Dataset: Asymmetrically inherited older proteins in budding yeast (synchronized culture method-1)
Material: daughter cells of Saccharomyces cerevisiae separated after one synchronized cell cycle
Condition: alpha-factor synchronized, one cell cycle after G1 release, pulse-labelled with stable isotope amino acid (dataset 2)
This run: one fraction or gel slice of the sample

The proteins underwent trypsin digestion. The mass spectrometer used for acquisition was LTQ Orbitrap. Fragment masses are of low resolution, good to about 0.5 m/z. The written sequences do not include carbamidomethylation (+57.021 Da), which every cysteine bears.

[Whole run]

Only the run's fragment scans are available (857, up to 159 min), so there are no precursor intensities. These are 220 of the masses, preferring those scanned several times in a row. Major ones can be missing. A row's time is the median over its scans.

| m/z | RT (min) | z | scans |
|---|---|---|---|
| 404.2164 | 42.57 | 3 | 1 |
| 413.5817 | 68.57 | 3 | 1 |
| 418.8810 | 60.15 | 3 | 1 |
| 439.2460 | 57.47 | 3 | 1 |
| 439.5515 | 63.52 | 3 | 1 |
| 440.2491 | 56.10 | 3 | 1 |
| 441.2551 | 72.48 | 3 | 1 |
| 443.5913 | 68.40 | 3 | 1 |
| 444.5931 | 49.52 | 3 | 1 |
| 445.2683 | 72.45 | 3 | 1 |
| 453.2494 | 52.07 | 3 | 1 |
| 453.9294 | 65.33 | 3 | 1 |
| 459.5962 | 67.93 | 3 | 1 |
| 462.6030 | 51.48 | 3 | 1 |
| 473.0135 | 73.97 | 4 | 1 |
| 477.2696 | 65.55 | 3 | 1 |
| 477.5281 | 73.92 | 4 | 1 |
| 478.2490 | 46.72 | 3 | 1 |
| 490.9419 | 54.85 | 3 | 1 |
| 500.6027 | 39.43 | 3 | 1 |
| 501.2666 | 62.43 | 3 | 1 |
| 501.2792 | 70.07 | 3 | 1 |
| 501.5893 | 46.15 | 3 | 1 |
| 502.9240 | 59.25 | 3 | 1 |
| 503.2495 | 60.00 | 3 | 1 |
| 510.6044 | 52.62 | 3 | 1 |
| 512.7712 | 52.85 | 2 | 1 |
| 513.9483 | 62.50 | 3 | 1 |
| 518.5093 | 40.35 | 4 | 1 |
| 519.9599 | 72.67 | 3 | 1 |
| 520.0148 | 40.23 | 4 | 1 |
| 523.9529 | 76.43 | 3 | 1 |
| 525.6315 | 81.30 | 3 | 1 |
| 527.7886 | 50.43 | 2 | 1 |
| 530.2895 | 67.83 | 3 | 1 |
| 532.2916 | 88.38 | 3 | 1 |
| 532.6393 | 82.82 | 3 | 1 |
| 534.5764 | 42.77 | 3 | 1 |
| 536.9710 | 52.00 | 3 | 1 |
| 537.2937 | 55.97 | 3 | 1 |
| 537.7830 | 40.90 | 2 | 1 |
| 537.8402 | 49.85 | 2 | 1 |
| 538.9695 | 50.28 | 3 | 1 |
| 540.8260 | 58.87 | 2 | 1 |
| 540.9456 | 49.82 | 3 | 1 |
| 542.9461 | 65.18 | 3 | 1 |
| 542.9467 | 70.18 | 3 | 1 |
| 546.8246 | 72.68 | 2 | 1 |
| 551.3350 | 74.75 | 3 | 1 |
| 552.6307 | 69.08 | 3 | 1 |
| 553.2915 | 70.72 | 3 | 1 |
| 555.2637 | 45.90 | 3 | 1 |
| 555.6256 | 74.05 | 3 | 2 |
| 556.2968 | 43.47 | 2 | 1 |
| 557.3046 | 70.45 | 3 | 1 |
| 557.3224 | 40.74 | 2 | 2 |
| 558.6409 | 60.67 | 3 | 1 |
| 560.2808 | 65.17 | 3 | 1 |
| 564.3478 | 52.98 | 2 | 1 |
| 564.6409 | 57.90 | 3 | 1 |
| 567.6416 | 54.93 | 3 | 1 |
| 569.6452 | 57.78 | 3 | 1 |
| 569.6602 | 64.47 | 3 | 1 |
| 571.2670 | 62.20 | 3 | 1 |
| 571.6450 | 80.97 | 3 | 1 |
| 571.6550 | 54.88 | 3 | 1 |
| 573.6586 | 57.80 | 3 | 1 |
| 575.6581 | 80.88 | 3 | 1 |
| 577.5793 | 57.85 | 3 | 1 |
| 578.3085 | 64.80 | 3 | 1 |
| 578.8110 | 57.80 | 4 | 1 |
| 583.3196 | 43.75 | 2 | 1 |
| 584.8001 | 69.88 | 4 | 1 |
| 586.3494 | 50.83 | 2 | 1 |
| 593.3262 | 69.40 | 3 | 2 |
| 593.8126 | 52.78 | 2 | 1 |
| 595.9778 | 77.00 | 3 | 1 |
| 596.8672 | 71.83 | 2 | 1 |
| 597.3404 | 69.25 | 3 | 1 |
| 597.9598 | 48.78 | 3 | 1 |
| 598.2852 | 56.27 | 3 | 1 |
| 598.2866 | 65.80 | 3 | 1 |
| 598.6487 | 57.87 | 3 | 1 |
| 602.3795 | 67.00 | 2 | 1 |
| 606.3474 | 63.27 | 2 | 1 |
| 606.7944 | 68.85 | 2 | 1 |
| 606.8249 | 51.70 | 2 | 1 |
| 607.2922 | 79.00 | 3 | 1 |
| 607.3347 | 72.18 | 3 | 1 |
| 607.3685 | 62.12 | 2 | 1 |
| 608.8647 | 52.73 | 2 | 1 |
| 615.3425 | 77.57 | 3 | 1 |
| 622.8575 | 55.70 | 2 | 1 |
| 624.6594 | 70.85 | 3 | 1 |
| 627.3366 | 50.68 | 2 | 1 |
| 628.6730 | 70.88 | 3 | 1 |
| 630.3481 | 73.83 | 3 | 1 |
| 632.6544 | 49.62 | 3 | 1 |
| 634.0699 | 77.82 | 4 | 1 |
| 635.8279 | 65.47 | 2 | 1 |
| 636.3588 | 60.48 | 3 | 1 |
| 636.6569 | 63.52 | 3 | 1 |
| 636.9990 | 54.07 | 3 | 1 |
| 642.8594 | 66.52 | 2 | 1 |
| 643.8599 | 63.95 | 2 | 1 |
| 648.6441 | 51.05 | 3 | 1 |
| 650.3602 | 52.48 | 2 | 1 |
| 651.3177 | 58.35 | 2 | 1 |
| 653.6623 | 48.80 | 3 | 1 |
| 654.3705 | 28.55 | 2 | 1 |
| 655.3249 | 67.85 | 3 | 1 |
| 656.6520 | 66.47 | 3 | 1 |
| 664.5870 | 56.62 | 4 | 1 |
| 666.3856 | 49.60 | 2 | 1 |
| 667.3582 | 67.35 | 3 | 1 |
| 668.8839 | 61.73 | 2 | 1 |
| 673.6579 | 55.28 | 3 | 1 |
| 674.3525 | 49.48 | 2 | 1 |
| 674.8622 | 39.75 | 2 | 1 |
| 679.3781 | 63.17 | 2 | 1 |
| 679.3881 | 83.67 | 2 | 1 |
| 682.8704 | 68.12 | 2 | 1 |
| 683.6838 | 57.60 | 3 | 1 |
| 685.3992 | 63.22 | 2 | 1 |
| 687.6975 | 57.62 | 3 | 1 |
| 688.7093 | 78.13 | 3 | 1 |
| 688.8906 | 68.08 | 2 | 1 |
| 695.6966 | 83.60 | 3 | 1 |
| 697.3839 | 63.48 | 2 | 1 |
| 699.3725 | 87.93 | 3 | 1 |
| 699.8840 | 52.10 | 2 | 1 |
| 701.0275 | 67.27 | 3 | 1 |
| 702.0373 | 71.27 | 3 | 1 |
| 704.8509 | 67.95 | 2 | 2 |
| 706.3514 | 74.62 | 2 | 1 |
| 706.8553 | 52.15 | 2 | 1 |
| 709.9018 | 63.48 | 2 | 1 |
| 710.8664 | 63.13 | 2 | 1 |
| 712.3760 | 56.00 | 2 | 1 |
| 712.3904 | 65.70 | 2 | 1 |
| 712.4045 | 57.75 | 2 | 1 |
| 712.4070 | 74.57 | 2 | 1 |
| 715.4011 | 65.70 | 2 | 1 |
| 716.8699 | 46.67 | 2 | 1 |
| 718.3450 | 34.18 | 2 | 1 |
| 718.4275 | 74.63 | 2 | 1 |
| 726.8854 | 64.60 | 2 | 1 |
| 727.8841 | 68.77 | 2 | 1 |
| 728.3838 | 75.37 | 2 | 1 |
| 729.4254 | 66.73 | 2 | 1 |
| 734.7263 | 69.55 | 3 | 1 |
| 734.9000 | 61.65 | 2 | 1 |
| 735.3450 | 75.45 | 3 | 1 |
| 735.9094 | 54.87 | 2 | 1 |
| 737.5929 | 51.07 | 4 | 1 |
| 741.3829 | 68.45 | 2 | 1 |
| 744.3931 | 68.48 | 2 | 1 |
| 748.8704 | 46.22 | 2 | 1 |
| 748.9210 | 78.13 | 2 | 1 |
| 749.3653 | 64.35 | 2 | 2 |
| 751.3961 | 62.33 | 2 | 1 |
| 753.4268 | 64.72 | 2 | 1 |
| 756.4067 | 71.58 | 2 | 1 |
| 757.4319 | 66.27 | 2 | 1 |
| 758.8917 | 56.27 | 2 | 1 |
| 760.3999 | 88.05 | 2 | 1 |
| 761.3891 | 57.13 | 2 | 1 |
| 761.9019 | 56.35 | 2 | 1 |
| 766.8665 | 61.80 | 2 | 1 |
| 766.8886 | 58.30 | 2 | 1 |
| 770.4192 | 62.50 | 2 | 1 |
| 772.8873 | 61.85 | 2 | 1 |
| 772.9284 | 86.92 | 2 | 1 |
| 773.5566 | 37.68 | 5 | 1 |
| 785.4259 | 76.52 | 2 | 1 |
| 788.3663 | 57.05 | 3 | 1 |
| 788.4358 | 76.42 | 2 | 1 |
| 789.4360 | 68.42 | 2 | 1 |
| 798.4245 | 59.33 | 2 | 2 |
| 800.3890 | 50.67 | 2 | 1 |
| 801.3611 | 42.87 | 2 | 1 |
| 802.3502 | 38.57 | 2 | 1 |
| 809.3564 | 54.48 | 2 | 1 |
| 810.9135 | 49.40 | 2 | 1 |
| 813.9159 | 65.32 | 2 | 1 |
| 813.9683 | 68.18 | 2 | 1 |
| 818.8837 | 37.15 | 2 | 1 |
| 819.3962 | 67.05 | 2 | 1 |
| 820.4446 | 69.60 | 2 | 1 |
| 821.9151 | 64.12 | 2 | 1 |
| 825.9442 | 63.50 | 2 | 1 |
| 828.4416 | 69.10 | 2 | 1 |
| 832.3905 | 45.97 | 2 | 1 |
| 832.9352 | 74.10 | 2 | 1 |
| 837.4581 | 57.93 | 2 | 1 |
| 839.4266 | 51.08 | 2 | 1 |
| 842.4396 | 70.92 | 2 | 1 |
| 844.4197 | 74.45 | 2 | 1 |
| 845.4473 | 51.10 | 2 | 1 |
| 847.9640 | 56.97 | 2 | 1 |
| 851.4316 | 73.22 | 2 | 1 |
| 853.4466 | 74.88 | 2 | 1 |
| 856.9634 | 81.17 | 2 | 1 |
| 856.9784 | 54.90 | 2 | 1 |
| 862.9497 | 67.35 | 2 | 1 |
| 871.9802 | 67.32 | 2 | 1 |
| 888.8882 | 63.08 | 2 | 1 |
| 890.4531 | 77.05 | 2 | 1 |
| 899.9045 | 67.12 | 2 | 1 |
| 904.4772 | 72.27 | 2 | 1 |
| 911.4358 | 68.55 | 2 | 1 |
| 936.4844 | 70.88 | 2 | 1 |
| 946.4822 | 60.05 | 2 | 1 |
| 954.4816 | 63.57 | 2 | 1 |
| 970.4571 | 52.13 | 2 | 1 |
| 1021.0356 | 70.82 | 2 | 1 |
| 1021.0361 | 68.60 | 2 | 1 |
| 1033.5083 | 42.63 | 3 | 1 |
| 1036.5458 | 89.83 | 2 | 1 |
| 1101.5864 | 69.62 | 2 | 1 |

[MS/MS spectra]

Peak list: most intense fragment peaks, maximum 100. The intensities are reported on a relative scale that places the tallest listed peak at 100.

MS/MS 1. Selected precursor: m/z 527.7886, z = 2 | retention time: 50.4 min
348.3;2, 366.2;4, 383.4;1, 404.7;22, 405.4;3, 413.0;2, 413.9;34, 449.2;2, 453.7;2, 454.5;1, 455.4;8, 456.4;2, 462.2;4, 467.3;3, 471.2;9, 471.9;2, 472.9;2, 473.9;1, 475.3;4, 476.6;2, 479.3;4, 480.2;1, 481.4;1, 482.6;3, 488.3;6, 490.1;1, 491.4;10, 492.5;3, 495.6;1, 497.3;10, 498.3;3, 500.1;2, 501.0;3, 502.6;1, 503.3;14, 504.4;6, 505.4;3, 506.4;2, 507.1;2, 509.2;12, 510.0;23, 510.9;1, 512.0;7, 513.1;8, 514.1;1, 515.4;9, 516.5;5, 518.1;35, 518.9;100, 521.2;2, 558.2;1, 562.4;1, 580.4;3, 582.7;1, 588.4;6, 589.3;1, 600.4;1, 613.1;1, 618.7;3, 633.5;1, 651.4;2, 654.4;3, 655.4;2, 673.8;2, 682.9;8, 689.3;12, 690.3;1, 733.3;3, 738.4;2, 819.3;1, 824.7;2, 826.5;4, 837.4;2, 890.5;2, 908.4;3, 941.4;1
Best candidate: IDHTIAWAK, probability 0.99
Interpreted peaks:
mz,ion
366.2,b(3)
413.9,y(7)++
467.3,b(4)
471.2,y(8)++
475.3,y(4)
518.9,precursor-H2O++
580.4,b(5)
588.4,y(5)
589.3,y(5) isotope
689.3,y(6)
690.3,y(6) isotope
826.5,y(7)
908.4,b(8)

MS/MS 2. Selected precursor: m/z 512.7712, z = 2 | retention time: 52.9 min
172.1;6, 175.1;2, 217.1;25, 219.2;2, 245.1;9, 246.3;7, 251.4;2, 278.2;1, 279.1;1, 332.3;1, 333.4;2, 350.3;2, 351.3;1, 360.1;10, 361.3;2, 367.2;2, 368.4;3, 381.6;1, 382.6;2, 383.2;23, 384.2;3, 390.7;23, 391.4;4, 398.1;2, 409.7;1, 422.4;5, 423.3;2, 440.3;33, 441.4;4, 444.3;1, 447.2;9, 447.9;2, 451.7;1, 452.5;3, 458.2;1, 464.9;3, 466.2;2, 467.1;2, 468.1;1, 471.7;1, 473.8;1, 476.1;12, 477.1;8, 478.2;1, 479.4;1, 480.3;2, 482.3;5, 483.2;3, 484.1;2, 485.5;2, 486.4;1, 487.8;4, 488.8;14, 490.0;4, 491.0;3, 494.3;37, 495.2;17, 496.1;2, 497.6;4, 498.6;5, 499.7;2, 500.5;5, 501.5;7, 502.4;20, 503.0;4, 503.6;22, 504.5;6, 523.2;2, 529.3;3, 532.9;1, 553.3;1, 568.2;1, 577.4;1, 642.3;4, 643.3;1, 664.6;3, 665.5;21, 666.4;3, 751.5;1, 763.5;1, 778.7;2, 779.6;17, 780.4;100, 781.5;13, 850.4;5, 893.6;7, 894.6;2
Best candidate: MIDYLHAR(+6.02), probability 0.98
Interpreted peaks:
mz,ion
217.1,a(2)
245.1,b(2)
360.1,b(3)
361.3,b(3) isotope
390.7,y(6)++
447.2,y(7)++
502.4,y(4)
503.6,precursor-H2O++
523.2,b(4)
665.5,y(5)
666.4,y(5) isotope
780.4,y(6)
781.5,y(6) isotope
893.6,y(7)
894.6,y(7) isotope

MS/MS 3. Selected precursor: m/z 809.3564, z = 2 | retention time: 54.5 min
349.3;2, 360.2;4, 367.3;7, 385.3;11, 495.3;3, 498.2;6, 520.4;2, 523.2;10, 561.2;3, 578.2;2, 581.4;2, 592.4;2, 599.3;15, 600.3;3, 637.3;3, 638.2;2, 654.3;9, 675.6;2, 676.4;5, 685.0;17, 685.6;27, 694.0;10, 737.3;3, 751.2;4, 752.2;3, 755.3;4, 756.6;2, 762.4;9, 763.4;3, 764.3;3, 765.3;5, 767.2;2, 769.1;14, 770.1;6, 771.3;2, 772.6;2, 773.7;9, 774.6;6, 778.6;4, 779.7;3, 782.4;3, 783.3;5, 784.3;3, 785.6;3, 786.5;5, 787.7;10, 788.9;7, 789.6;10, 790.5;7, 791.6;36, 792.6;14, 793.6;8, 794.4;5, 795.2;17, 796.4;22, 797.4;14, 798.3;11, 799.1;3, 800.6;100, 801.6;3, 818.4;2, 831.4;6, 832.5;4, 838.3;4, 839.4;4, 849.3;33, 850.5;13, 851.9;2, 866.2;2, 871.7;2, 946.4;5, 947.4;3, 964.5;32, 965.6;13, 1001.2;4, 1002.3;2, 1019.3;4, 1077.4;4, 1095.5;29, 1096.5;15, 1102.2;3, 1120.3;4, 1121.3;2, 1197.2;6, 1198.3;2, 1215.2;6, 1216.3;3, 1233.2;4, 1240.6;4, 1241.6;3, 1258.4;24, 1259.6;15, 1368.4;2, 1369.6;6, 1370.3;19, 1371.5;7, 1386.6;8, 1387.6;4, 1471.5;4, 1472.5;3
Best candidate: ACQYMDSYTIHTK, probability 0.99
Interpreted peaks:
mz,ion
360.2,b(3)
385.3,y(3)
495.3,a(4)
498.2,y(4)
523.2,b(4)
581.4,y(5)-H2O
599.3,y(5)
600.3,y(5) isotope
637.3,b(5)-NH3
654.3,b(5)
685.0,y(11)-H2O++
694.0,y(11)++
751.2,b(6)-H2O
762.4,y(6)
763.4,y(6) isotope
769.1,b(6)
770.1,b(6) isotope
773.7,y(12)++
800.6,precursor-H2O++
831.4,y(7)-H2O
838.3,b(7)-H2O
849.3,y(7)
850.5,y(7) isotope
946.4,y(8)-H2O
964.5,y(8)
965.6,y(8) isotope
1001.2,b(8)-H2O
1019.3,b(8)
1077.4,y(9)-H2O
1095.5,y(9)
1096.5,y(9) isotope
1120.3,b(9)
1121.3,b(9) isotope
1240.6,y(10)-H2O
1258.4,y(10)
1259.6,y(10) isotope
1369.6,y(11)-NH3
1370.3,b(11)
1386.6,y(11)
1387.6,y(11) isotope
1471.5,b(12)
1472.5,b(12) isotope

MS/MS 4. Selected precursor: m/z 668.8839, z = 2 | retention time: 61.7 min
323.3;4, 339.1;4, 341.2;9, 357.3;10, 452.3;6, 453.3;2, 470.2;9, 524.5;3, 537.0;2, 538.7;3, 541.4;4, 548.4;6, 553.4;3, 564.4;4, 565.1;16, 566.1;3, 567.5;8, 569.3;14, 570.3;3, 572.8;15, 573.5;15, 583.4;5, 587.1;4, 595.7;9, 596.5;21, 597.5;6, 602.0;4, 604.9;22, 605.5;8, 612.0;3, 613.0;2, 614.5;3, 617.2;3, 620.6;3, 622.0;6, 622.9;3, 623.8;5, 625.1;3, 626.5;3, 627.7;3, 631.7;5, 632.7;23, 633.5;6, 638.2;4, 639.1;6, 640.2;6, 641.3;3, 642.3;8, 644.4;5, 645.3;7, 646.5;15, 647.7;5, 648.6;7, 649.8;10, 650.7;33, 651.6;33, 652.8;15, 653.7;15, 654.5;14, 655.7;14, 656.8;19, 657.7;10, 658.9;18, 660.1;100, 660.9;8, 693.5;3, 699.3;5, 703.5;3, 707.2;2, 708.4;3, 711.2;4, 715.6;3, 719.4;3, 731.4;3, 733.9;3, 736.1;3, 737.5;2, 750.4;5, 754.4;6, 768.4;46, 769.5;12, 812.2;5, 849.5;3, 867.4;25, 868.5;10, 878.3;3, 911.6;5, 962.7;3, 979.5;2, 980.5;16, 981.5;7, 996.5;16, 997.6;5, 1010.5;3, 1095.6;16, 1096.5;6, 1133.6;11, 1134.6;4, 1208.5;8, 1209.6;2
Best candidate: KLDLVGQLEHGK, probability 0.99
Interpreted peaks:
mz,ion
339.1,b(3)-H2O
341.2,y(3)
357.3,b(3)
452.3,b(4)-H2O
470.2,y(4) or b(4)
569.3,b(5)
570.3,b(5) isotope
583.4,y(5)
604.9,y(11)++
626.5,b(6)
660.1,precursor-H2O++
737.5,b(7)-NH3
750.4,y(7)-H2O
754.4,b(7)
768.4,y(7)
769.5,y(7) isotope
867.4,y(8) or b(8)
979.5,b(9)-NH3
980.5,y(9)
981.5,y(9) isotope
996.5,b(9)
997.6,b(9) isotope
1095.6,y(10)
1096.5,y(10) isotope
1133.6,b(10)
1134.6,b(10) isotope
1208.5,y(11)
1209.6,y(11) isotope

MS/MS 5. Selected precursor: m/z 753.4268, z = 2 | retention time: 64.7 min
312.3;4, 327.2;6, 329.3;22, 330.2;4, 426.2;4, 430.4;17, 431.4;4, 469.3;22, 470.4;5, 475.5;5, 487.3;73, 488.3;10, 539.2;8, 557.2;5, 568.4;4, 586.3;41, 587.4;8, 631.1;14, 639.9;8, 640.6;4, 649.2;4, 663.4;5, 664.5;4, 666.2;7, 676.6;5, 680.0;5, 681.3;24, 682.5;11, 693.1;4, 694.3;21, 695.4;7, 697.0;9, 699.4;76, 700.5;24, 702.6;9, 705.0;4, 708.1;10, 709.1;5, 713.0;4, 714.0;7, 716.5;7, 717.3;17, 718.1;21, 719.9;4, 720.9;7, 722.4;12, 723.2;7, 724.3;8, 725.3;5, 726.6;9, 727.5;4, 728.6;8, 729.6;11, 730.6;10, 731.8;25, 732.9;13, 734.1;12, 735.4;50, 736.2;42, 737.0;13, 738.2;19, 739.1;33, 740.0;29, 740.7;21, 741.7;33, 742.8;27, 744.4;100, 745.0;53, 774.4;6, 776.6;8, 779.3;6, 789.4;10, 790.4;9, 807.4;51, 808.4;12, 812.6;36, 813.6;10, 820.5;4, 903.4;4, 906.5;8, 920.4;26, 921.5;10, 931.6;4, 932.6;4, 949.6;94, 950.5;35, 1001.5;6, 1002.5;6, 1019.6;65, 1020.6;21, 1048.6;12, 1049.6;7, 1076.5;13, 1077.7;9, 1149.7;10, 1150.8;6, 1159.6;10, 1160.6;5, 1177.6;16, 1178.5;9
Best candidate: LNETVHILVGTPGR, probability 0.99
Interpreted peaks:
mz,ion
329.3,y(3)
430.4,y(4) or a(4)
469.3,y(5)-H2O
470.4,y(5)-H2O isotope
487.3,y(5)
488.3,y(5) isotope
557.2,b(5)
568.4,y(6)-H2O
586.3,y(6)
587.4,y(6) isotope
639.9,y(12)++
694.3,b(6)
695.4,b(6) isotope
697.0,y(13)++
699.4,y(7)
700.5,y(7) isotope
744.4,precursor-H2O++
789.4,b(7)-H2O
807.4,b(7)
808.4,b(7) isotope
812.6,y(8)
813.6,y(8) isotope
903.4,b(8)-NH3
920.4,b(8)
921.5,b(8) isotope
931.6,y(9)-H2O
932.6,y(9)-NH3
949.6,y(9)
950.5,y(9) isotope
1001.5,b(9)-H2O
1002.5,b(9)-NH3
1019.6,b(9)
1020.6,b(9) isotope
1048.6,y(10)
1049.6,y(10) isotope
1149.7,y(11)
1150.8,y(11) isotope
1159.6,b(11)-H2O
1177.6,b(11)
1178.5,b(11) isotope

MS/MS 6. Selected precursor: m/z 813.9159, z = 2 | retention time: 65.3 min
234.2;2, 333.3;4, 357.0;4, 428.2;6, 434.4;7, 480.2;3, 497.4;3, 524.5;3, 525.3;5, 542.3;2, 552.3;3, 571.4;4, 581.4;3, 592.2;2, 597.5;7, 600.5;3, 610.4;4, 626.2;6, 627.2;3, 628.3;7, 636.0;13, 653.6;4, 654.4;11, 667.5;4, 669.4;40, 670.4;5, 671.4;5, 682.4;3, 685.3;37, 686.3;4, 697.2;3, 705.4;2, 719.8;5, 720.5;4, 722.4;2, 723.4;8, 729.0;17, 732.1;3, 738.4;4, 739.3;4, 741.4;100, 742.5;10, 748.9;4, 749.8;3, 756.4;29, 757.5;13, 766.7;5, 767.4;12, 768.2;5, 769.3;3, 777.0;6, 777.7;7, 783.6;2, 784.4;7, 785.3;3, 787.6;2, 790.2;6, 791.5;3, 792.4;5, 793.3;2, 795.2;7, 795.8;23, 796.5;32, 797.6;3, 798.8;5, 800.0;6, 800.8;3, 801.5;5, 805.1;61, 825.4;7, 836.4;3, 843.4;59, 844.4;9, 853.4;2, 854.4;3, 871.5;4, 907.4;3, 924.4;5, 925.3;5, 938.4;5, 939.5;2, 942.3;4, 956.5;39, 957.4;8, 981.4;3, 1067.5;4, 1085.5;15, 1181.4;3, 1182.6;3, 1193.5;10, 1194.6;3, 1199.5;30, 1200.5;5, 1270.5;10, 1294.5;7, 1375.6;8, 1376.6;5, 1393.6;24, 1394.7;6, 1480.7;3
Best candidate: LGWANELSAGGHTVSK, probability 0.99
Interpreted peaks:
mz,ion
234.2,y(2)
333.3,y(3)
428.2,b(4)
434.4,y(4)
542.3,b(5)
571.4,y(5)
628.3,y(6)
636.0,y(13)++
654.4,b(6)-NH3
685.3,y(7)
686.3,y(7) isotope
729.0,y(14)++
738.4,y(8)-H2O
756.4,y(8)
767.4,b(7)-NH3
768.2,b(7)-NH3 isotope
784.4,b(7)
785.3,b(7) isotope
805.1,precursor-H2O++
825.4,y(9)-H2O
843.4,y(9)
844.4,y(9) isotope
853.4,b(8)-H2O
854.4,b(8)-NH3
871.5,b(8)
924.4,b(9)-H2O
938.4,y(10)-H2O
942.3,b(9)
956.5,y(10)
957.4,y(10) isotope
981.4,b(10)-H2O
1067.5,y(11)-H2O
1085.5,y(11)
1193.5,b(12)
1194.6,b(12) isotope
1199.5,y(12)
1200.5,y(12) isotope
1270.5,y(13)
1375.6,b(14)-H2O
1393.6,b(14)
1394.7,b(14) isotope
1480.7,b(15)

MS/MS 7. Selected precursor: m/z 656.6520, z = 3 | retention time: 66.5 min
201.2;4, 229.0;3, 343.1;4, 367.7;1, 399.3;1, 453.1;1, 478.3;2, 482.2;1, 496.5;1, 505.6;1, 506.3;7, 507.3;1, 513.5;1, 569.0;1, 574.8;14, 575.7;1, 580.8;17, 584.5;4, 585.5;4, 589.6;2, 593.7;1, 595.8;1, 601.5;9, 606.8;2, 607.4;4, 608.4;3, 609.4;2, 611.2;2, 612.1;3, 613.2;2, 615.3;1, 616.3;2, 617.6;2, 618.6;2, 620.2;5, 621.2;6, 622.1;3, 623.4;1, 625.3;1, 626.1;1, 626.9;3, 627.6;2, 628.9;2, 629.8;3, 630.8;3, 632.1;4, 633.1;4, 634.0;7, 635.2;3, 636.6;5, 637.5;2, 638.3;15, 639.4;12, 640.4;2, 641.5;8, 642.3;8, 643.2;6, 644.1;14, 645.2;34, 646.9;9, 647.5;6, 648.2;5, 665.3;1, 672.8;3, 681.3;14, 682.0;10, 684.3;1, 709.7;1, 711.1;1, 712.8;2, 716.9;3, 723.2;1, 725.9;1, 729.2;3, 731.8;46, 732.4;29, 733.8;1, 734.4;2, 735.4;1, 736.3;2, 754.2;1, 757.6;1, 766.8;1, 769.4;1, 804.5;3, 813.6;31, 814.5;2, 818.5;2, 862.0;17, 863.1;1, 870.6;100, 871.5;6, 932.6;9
Best candidate: DINYTCPLSGIPTHHSR, probability 0.99
Interpreted peaks:
mz,ion
201.2,a(2)
229.0,b(2)
343.1,b(3)
506.3,b(4)
507.3,b(4) isotope
580.8,y(15)+++
601.5,y(11)++
607.4,b(5)
681.3,y(12)++
716.9,b(13)++
731.8,y(13)++
813.6,y(14)++
870.6,y(15)++

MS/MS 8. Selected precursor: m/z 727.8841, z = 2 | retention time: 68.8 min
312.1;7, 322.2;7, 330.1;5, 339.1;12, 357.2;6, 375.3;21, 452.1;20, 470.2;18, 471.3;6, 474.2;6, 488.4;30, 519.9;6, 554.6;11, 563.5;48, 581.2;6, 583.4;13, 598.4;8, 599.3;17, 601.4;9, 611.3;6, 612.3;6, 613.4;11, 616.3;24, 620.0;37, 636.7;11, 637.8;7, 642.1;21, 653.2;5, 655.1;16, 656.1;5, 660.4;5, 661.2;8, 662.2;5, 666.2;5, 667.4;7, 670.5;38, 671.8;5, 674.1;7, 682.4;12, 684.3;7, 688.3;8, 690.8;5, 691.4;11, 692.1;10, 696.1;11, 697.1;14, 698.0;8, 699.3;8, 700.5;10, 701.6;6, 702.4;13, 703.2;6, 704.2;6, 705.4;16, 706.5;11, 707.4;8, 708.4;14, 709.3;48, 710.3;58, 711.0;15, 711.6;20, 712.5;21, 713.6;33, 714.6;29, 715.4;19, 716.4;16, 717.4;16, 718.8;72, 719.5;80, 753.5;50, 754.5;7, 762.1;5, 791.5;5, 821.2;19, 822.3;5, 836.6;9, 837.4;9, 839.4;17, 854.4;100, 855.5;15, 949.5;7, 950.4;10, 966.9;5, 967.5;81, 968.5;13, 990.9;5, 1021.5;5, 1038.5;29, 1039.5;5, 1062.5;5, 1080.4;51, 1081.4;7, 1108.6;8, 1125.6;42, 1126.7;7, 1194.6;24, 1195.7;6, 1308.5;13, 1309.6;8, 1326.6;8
Best candidate: DTISAITHQLNNK, probability 0.99
Interpreted peaks:
mz,ion
312.1,b(3)-H2O
330.1,b(3)
357.2,y(3)-H2O
375.3,y(3)
470.2,b(5)-H2O
488.4,y(4)
519.9,y(9)++
563.5,y(10)++
583.4,b(6)-H2O
598.4,y(5)-H2O
599.3,y(5)-NH3
601.4,b(6)
616.3,y(5)
620.0,y(11)++
670.5,y(12)++
702.4,b(7)
703.2,b(7) isotope
718.8,precursor-H2O++
753.5,y(6)
754.5,y(6) isotope
839.4,b(8)
854.4,y(7)
855.5,y(7) isotope
950.4,b(9)-NH3
967.5,y(8)
968.5,y(8) isotope
1021.5,y(9)-NH3
1038.5,y(9)
1039.5,y(9) isotope
1125.6,y(10)
1126.7,y(10) isotope
1194.6,b(11)
1195.7,b(11) isotope

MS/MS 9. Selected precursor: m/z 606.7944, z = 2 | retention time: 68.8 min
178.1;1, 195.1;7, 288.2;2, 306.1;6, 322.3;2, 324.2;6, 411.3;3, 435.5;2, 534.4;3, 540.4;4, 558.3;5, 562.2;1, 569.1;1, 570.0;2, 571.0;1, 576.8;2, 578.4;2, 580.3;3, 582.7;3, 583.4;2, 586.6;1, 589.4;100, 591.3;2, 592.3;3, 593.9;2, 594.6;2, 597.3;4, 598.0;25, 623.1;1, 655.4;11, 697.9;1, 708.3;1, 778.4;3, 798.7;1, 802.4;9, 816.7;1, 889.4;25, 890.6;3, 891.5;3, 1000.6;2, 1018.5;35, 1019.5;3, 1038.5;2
Best candidate: GHESFGYIFR, probability 0.99
Interpreted peaks:
mz,ion
195.1,b(2)
306.1,b(3)-H2O
324.2,b(3)
411.3,b(4)
435.5,y(3)
540.4,b(5)-H2O
558.3,b(5)
578.4,y(9)++
580.3,y(4)-H2O
597.3,b(6)-H2O
598.0,precursor-H2O++
655.4,y(5)
778.4,b(7)
802.4,y(6)
889.4,y(7)
890.6,y(7) isotope
891.5,b(8)
1018.5,y(8)
1019.5,y(8) isotope
1038.5,b(9)

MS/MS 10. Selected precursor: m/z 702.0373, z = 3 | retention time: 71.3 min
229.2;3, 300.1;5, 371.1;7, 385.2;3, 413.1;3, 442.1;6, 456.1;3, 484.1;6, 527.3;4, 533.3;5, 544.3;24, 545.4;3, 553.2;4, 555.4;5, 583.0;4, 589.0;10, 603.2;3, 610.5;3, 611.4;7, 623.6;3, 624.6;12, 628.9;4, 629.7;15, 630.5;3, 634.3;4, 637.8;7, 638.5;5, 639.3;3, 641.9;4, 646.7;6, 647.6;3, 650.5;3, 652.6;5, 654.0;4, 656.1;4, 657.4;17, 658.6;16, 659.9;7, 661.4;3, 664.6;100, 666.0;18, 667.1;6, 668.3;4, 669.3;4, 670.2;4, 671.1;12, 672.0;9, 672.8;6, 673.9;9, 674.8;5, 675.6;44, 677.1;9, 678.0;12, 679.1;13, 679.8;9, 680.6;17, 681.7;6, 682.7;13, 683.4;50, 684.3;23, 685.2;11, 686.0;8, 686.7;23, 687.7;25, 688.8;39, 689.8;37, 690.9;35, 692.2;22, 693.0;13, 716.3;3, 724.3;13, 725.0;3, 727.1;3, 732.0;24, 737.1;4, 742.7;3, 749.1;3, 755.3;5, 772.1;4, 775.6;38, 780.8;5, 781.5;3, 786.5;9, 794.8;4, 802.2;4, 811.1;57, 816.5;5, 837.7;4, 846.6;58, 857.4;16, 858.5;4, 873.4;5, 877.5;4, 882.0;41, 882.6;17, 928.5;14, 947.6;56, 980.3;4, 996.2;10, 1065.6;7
Best candidate: IPMAAASIGQVHAAELPSGQR, probability 0.99
Interpreted peaks:
mz,ion
413.1,b(4)
533.3,y(10)++
544.3,y(5)
545.4,y(5) isotope
555.4,b(6)
589.0,b(12)++
624.6,b(13)++
657.4,y(6)
664.6,y(20)+++
675.6,y(13)++
724.3,b(15)++
732.0,y(14)++
755.3,b(8)
775.6,y(15)++
786.5,y(7)
811.1,y(16)++
846.6,y(17)++
857.4,y(8)
858.5,y(8) isotope
882.0,y(18)++
928.5,y(9)
947.6,y(19)++
996.2,y(20)++
1065.6,y(10)

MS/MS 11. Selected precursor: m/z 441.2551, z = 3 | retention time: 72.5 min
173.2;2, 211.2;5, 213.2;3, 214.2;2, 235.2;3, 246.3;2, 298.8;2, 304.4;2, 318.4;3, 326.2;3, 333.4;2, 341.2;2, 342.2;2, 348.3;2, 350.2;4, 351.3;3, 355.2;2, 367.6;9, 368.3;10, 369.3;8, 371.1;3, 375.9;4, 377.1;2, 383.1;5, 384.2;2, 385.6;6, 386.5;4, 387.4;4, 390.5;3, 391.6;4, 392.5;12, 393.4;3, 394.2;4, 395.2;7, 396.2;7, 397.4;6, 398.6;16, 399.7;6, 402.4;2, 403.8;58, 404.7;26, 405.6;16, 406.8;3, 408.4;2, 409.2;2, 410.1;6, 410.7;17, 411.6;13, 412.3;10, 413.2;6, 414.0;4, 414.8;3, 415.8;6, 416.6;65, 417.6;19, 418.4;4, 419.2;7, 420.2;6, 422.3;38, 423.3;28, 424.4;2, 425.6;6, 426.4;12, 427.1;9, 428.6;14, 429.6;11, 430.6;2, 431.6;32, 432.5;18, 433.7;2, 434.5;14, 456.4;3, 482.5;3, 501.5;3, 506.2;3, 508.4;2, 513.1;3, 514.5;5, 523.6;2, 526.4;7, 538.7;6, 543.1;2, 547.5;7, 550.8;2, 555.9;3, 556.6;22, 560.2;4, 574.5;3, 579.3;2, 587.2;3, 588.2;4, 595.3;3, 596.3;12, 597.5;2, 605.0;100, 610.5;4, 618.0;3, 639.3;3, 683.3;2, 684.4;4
Best candidate: IPSLDLSNVHVK, probability 0.99
Interpreted peaks:
mz,ion
211.2,b(2)
398.6,y(7)++
403.8,y(11)+++
526.4,b(5)
556.6,y(10)++
596.3,y(5)
597.5,y(5) isotope
605.0,y(11)++
639.3,b(6)

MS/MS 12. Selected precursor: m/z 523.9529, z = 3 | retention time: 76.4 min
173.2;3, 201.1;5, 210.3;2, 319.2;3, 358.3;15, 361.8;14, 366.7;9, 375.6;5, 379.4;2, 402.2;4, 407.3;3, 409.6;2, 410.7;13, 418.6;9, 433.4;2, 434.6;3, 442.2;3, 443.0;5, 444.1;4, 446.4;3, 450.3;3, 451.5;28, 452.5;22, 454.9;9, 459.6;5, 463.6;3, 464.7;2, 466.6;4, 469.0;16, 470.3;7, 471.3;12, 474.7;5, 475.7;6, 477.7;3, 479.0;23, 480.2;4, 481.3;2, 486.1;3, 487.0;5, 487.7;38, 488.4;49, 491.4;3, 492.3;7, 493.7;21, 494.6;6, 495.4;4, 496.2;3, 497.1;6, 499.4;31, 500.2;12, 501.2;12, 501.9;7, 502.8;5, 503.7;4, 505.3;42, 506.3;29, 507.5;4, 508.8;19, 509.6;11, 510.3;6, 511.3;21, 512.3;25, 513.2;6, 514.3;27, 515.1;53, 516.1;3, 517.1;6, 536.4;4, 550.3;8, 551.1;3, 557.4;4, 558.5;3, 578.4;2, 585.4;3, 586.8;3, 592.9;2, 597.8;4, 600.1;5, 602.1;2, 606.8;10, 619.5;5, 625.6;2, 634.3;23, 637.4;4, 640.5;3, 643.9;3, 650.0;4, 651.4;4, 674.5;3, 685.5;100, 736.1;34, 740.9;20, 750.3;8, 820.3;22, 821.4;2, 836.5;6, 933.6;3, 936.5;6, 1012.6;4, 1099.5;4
Best candidate: VTAEHVLWYIPNK, probability 0.99
Interpreted peaks:
mz,ion
173.2,a(2)
201.1,b(2)
358.3,y(3)
366.7,b(7)-H2O++
410.7,y(6)++
469.0,b(8)++
471.3,y(4)
606.8,b(10)++
634.3,y(5)
637.4,b(6)
685.5,y(11)++
736.1,y(12)++
820.3,y(6)
821.4,y(6) isotope
933.6,y(7)
936.5,b(8)
1099.5,b(9)

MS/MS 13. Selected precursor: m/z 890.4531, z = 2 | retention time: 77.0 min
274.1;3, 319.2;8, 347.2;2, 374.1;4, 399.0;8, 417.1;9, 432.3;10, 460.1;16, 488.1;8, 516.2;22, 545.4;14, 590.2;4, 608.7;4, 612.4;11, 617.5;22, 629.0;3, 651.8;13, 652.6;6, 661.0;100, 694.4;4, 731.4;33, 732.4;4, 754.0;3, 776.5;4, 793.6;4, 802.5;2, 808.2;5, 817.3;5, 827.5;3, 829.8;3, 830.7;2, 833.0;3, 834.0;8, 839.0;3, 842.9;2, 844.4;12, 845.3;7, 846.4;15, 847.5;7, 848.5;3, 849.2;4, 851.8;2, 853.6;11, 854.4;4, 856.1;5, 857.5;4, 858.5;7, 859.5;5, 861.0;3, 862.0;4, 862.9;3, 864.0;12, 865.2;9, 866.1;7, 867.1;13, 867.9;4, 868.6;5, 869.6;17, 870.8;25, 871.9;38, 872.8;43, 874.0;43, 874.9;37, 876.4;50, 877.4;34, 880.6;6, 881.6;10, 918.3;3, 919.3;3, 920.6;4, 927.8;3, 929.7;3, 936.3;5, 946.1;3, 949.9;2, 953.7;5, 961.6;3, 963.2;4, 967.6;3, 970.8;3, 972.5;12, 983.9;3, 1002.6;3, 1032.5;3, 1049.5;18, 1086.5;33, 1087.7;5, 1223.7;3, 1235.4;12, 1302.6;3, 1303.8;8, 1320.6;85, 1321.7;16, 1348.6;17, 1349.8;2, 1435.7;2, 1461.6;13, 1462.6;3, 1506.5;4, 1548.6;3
Best candidate: LCADPHNQIWIISGR, probability 0.99
Interpreted peaks:
mz,ion
274.1,b(2)
319.2,y(3)
432.3,y(4)
460.1,b(4)
545.4,y(5)
612.4,y(10)++
651.8,y(11)-H2O++
661.0,y(11)++
694.4,b(6)
731.4,y(6)
732.4,y(6) isotope
808.2,b(7)
827.5,y(7)-NH3
834.0,y(14)++
844.4,y(7)
845.3,y(7) isotope
881.6,precursor-H2O++
918.3,b(8)-H2O
936.3,b(8)
972.5,y(8)
1032.5,b(9)-NH3
1049.5,b(9)
1086.5,y(9)
1087.7,y(9) isotope
1223.7,y(10)
1235.4,b(10)
1302.6,y(11)-H2O
1320.6,y(11)
1321.7,y(11) isotope
1348.6,b(11)
1349.8,b(11) isotope
1435.7,y(12)
1461.6,b(12)
1462.6,b(12) isotope
1548.6,b(13)

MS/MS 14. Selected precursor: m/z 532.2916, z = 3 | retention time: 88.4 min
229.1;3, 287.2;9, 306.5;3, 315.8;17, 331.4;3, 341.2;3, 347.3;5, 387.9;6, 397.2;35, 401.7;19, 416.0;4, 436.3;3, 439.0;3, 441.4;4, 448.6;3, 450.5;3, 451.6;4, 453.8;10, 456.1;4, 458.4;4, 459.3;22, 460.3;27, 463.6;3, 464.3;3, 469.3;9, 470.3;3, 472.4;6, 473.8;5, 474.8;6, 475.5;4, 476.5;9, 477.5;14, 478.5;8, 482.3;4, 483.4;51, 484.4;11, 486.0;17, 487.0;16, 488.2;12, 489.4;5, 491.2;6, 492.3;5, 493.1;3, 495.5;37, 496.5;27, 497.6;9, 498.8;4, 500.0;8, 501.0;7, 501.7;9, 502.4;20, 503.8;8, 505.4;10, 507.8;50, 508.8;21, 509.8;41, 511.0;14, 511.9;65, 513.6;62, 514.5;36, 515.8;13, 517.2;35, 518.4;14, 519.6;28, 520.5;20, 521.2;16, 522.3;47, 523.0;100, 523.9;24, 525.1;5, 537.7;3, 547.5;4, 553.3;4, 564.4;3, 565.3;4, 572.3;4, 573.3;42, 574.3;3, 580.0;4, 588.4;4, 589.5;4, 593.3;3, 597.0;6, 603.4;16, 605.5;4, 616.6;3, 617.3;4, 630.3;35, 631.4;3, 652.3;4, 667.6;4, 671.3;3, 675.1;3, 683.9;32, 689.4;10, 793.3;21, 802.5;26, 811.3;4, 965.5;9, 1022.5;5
Best candidate: DLPHLLLYGPNGTGK, probability 0.99
Interpreted peaks:
mz,ion
229.1,b(2)
287.2,y(3)-H2O or y(6)++
315.8,y(7)++
397.2,y(8)++
401.7,b(7)++
453.8,y(9)++
459.3,y(5)-NH3
483.4,b(8)++
511.9,b(9)++
573.3,y(6)
574.3,y(6) isotope
630.3,y(7)
631.4,y(7) isotope
683.9,y(13)++
689.4,b(6)
793.3,y(8)
802.5,b(7)
965.5,b(8)
1022.5,b(9)

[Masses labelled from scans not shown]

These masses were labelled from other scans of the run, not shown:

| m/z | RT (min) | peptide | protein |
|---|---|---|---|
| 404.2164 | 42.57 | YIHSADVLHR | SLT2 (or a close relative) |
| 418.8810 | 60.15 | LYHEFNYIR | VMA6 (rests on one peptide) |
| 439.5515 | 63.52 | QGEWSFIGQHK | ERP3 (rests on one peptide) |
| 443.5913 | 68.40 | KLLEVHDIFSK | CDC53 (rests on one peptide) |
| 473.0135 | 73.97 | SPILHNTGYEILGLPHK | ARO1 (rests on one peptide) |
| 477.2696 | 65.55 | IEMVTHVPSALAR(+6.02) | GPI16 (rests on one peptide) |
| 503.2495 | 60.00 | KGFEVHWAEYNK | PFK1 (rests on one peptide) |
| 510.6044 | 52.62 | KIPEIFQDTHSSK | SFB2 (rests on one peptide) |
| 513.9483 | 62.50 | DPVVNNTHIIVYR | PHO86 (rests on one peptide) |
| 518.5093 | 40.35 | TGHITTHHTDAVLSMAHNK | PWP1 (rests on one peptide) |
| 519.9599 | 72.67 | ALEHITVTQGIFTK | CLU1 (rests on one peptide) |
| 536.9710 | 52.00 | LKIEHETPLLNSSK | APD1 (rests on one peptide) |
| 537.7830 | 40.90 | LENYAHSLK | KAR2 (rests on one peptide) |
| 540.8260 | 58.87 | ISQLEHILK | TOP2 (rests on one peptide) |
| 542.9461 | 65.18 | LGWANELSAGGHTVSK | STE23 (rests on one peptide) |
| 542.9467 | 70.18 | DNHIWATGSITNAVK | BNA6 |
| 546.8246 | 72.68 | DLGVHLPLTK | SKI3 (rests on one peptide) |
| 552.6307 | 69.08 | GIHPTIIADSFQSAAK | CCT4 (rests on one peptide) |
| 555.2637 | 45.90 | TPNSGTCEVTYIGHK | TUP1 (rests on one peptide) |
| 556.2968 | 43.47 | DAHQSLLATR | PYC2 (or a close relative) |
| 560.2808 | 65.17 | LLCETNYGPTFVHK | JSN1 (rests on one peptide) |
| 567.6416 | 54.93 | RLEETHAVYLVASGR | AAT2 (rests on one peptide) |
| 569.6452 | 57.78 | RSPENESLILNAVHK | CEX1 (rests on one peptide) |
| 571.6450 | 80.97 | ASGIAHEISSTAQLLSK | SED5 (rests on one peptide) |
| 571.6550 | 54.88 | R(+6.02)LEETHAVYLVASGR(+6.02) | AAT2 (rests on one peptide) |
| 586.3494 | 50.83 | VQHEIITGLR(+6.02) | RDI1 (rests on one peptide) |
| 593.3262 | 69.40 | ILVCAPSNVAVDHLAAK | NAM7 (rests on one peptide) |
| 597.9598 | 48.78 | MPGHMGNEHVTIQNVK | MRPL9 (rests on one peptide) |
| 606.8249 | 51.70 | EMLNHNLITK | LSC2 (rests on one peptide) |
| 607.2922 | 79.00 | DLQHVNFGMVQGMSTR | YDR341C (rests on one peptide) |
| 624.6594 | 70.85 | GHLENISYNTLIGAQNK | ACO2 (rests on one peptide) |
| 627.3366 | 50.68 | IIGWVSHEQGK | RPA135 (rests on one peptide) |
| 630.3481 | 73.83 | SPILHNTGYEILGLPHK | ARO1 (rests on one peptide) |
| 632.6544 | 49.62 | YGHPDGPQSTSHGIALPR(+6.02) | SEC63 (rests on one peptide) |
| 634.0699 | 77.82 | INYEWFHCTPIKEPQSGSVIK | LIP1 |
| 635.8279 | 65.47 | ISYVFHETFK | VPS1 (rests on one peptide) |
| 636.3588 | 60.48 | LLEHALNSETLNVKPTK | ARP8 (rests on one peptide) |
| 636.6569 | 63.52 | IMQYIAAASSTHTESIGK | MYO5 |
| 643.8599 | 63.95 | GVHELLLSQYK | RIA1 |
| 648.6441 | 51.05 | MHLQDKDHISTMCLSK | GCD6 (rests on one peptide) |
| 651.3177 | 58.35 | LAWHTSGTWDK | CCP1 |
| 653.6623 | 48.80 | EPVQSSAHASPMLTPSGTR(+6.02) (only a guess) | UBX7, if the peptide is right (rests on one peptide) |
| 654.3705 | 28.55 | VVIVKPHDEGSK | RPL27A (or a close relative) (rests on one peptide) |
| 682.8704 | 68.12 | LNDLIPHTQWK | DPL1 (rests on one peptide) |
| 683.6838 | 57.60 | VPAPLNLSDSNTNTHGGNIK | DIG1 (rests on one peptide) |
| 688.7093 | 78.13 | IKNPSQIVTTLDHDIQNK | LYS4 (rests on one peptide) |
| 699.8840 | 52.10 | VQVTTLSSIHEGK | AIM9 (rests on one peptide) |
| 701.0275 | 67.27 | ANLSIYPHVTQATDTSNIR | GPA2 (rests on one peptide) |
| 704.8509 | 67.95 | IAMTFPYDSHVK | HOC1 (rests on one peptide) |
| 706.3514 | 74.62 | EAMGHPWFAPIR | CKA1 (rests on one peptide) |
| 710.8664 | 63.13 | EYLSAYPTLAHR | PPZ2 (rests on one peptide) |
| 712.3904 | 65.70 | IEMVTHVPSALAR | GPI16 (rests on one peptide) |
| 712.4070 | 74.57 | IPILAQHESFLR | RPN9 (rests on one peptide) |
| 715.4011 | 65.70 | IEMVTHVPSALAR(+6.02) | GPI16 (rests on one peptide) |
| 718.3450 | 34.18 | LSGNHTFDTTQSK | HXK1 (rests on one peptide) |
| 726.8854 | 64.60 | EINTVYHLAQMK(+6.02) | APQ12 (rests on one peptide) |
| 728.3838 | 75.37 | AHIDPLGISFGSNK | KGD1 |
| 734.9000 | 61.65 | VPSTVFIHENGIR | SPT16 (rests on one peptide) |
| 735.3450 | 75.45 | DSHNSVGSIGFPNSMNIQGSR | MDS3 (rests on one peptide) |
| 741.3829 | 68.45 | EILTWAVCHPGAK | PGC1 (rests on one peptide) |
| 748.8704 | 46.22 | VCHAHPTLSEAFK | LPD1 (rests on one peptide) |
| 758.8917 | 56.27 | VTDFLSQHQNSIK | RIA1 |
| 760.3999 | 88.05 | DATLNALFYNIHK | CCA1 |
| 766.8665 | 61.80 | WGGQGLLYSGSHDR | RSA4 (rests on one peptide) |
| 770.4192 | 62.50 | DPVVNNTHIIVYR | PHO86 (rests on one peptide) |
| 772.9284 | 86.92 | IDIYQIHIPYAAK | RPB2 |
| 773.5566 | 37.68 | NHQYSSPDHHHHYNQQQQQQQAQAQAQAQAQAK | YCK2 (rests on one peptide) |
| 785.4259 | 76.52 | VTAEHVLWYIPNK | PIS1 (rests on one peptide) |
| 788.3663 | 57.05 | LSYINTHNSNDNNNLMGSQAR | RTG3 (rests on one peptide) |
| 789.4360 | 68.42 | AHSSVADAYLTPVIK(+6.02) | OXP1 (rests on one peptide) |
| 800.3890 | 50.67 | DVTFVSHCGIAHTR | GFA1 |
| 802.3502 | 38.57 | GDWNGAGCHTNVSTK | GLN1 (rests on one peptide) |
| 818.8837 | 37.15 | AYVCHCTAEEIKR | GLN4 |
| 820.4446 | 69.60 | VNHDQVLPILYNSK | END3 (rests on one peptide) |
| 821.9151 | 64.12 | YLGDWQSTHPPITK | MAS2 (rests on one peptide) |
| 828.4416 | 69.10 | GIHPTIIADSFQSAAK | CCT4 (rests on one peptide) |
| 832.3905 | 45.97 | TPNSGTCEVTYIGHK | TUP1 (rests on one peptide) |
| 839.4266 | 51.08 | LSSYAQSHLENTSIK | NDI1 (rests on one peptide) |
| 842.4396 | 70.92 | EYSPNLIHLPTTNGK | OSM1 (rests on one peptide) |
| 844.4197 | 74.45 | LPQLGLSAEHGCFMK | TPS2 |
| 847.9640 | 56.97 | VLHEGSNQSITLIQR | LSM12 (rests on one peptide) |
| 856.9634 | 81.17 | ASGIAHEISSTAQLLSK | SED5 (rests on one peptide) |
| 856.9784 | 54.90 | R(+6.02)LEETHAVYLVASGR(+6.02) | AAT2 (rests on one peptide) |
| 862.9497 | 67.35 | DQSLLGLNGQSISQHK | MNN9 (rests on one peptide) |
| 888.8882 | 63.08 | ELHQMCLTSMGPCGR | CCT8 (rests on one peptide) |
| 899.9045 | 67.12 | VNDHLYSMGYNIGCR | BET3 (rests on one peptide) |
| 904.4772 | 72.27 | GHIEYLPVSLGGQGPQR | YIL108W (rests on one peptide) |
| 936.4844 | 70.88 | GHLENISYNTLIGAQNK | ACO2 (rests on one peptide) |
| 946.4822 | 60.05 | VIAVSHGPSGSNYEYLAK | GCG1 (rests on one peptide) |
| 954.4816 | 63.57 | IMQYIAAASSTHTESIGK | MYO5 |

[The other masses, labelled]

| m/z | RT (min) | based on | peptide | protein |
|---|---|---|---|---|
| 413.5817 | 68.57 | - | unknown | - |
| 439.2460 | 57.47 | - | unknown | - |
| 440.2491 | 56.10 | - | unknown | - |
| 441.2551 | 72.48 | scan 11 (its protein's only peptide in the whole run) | IPSLDLSNVHVK | RFC1 (rests on one peptide) |
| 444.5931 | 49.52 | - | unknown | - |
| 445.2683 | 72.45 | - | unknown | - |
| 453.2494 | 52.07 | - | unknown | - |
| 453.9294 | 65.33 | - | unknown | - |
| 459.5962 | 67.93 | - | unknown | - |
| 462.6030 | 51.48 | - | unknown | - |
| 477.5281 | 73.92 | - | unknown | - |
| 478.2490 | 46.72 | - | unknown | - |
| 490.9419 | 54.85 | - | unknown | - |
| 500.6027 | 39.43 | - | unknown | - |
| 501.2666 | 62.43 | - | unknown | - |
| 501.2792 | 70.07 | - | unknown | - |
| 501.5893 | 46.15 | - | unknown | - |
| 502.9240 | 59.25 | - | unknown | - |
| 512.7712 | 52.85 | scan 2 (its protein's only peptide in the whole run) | MIDYLHAR(+6.02) | URA7 (rests on one peptide) |
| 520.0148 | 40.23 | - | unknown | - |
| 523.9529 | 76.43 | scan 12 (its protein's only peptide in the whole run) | VTAEHVLWYIPNK | PIS1 (rests on one peptide) |
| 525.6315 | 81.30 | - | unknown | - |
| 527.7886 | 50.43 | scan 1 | IDHTIAWAK | UBA1 |
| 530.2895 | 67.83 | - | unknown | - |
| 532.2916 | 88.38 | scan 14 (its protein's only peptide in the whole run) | DLPHLLLYGPNGTGK | RFC5 (rests on one peptide) |
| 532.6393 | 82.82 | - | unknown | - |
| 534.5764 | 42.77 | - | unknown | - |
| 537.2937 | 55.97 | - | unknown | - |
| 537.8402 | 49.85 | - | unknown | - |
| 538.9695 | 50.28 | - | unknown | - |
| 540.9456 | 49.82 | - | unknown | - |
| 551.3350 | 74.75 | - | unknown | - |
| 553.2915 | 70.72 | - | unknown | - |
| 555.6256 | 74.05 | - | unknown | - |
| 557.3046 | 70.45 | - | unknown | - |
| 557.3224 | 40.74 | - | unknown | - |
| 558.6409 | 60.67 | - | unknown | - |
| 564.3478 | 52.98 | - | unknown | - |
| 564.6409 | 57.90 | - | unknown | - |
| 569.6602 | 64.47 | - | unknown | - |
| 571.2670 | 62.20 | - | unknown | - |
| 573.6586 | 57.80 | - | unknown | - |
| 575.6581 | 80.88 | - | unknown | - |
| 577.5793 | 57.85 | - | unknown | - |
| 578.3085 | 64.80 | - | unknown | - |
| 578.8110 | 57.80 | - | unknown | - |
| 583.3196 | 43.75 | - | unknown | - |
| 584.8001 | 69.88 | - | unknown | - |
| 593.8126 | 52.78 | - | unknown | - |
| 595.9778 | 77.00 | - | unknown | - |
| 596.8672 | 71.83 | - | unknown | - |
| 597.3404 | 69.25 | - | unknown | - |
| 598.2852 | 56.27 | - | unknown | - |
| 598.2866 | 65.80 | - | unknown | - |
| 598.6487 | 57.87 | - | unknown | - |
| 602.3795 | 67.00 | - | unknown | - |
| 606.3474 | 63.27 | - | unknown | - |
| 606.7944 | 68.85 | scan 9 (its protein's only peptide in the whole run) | GHESFGYIFR | MET22 (rests on one peptide) |
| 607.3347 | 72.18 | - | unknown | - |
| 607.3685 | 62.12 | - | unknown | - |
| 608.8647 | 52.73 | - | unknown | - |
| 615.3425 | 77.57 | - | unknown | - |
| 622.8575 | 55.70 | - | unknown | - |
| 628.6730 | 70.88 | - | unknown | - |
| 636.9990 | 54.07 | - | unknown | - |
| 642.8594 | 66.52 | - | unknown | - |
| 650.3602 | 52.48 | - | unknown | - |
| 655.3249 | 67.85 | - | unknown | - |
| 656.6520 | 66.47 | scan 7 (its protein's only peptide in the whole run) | DINYTCPLSGIPTHHSR | MSS51 (rests on one peptide) |
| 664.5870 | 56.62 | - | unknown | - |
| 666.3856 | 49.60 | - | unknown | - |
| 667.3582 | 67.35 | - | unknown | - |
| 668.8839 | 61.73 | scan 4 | KLDLVGQLEHGK | ETT1 |
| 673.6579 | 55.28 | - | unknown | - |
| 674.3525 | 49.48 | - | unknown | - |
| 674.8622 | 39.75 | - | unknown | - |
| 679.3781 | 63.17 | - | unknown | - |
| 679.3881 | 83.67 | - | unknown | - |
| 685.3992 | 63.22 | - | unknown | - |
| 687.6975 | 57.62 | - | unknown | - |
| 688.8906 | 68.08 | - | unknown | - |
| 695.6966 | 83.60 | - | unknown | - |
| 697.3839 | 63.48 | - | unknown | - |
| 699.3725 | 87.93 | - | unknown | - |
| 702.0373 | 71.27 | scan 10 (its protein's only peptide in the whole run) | IPMAAASIGQVHAAELPSGQR | COQ8 (rests on one peptide) |
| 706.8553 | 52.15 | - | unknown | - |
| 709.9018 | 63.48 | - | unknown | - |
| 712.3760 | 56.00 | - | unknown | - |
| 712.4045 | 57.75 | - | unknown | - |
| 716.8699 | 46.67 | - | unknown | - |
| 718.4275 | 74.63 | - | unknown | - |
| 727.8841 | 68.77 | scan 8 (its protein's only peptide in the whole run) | DTISAITHQLNNK | RPC25 (rests on one peptide) |
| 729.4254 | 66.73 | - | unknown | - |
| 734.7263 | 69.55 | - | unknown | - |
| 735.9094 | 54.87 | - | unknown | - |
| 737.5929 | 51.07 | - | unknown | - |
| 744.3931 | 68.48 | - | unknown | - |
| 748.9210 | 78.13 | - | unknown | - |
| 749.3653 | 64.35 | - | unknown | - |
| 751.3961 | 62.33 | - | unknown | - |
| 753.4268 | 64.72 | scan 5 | LNETVHILVGTPGR | DHH1 |
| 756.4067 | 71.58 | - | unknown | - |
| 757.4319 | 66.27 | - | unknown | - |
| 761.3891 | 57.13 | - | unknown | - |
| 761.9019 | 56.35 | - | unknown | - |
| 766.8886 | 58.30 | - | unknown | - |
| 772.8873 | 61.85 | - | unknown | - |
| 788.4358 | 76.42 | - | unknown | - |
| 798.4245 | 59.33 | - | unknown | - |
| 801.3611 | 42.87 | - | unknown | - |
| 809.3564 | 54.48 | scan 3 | ACQYMDSYTIHTK | RRP5 |
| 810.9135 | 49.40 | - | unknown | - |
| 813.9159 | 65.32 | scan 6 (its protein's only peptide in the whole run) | LGWANELSAGGHTVSK | STE23 (rests on one peptide) |
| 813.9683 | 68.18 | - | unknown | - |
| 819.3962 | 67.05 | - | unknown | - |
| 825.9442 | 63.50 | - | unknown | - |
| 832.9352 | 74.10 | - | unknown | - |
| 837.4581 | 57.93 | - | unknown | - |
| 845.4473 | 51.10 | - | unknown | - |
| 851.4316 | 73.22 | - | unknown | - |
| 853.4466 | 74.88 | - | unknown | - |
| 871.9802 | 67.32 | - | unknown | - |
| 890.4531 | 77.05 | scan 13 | LCADPHNQIWIISGR | TPS2 |
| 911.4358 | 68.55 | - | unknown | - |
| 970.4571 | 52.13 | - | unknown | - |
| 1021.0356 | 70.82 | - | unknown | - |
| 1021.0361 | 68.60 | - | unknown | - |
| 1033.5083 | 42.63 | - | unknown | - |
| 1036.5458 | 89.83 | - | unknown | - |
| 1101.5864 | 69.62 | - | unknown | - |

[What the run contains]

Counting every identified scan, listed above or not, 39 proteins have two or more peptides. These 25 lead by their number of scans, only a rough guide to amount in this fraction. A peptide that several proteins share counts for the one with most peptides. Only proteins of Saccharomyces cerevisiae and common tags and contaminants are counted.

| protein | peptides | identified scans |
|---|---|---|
| Phosphoribosylformylglycinamidine synthase (ADE6, P38972) | 5 | 6 |
| Large ribosomal subunit protein uL4A (RPL4A, P10664) | 4 | 6 |
| Pyruvate kinase 1 (CDC19, P00549) | 2 | 5 |
| Glutamine--fructose-6-phosphate aminotransferase [isomerizing] (GFA1, P14742) | 2 | 5 |
| rRNA biogenesis protein RRP5 (RRP5, Q05022) | 3 | 4 |
| DNA-directed RNA polymerase II subunit RPB2 (RPB2, P08518) | 3 | 4 |
| ATP-dependent RNA helicase DHH1 (DHH1, P39517) | 2 | 4 |
| Fatty acid synthase subunit alpha (FAS2, P19097) | 2 | 4 |
| Trehalose-phosphatase (TPS2, P31688) | 2 | 4 |
| 2-oxoglutarate dehydrogenase, mitochondrial (KGD1, P20967) | 2 | 4 |
| Fatty acid synthase subunit beta (FAS1, P07149) | 2 | 4 |
| NADPH dehydrogenase 2 (OYE2, Q03558) | 3 | 3 |
| Phosphoglucomutase 2 (PGM2, P37012) | 2 | 3 |
| Glutamine--tRNA ligase (GLN4, P13188) | 2 | 3 |
| Nicotinate-nucleotide pyrophosphorylase [carboxylating] (BNA6, P43619) | 2 | 3 |
| Nuclear localization sequence-binding protein (NSR1, P27476) | 2 | 3 |
| Cytochrome c peroxidase, mitochondrial (CCP1, P00431) | 2 | 3 |
| Fructose-bisphosphate aldolase (FBA1, P14540) | 2 | 3 |
| Enhancer of translation termination 1 (ETT1, Q08421) | 2 | 3 |
| Fumarate reductase 1 (FRD1, P32614) | 2 | 3 |
| Small ribosomal subunit protein eS4B (RPS4B, P0CX36) | 2 | 3 |
| Pyruvate carboxylase 2 (PYC2, P32327) (or a close relative) | 2 | 3 |
| 26S proteasome regulatory subunit RPN1 (RPN1, P38764) | 2 | 3 |
| Myosin-5 (MYO5, Q04439) | 2 | 3 |
| Small ribosomal subunit protein RACK1 (ASC1, P38011) | 2 | 3 |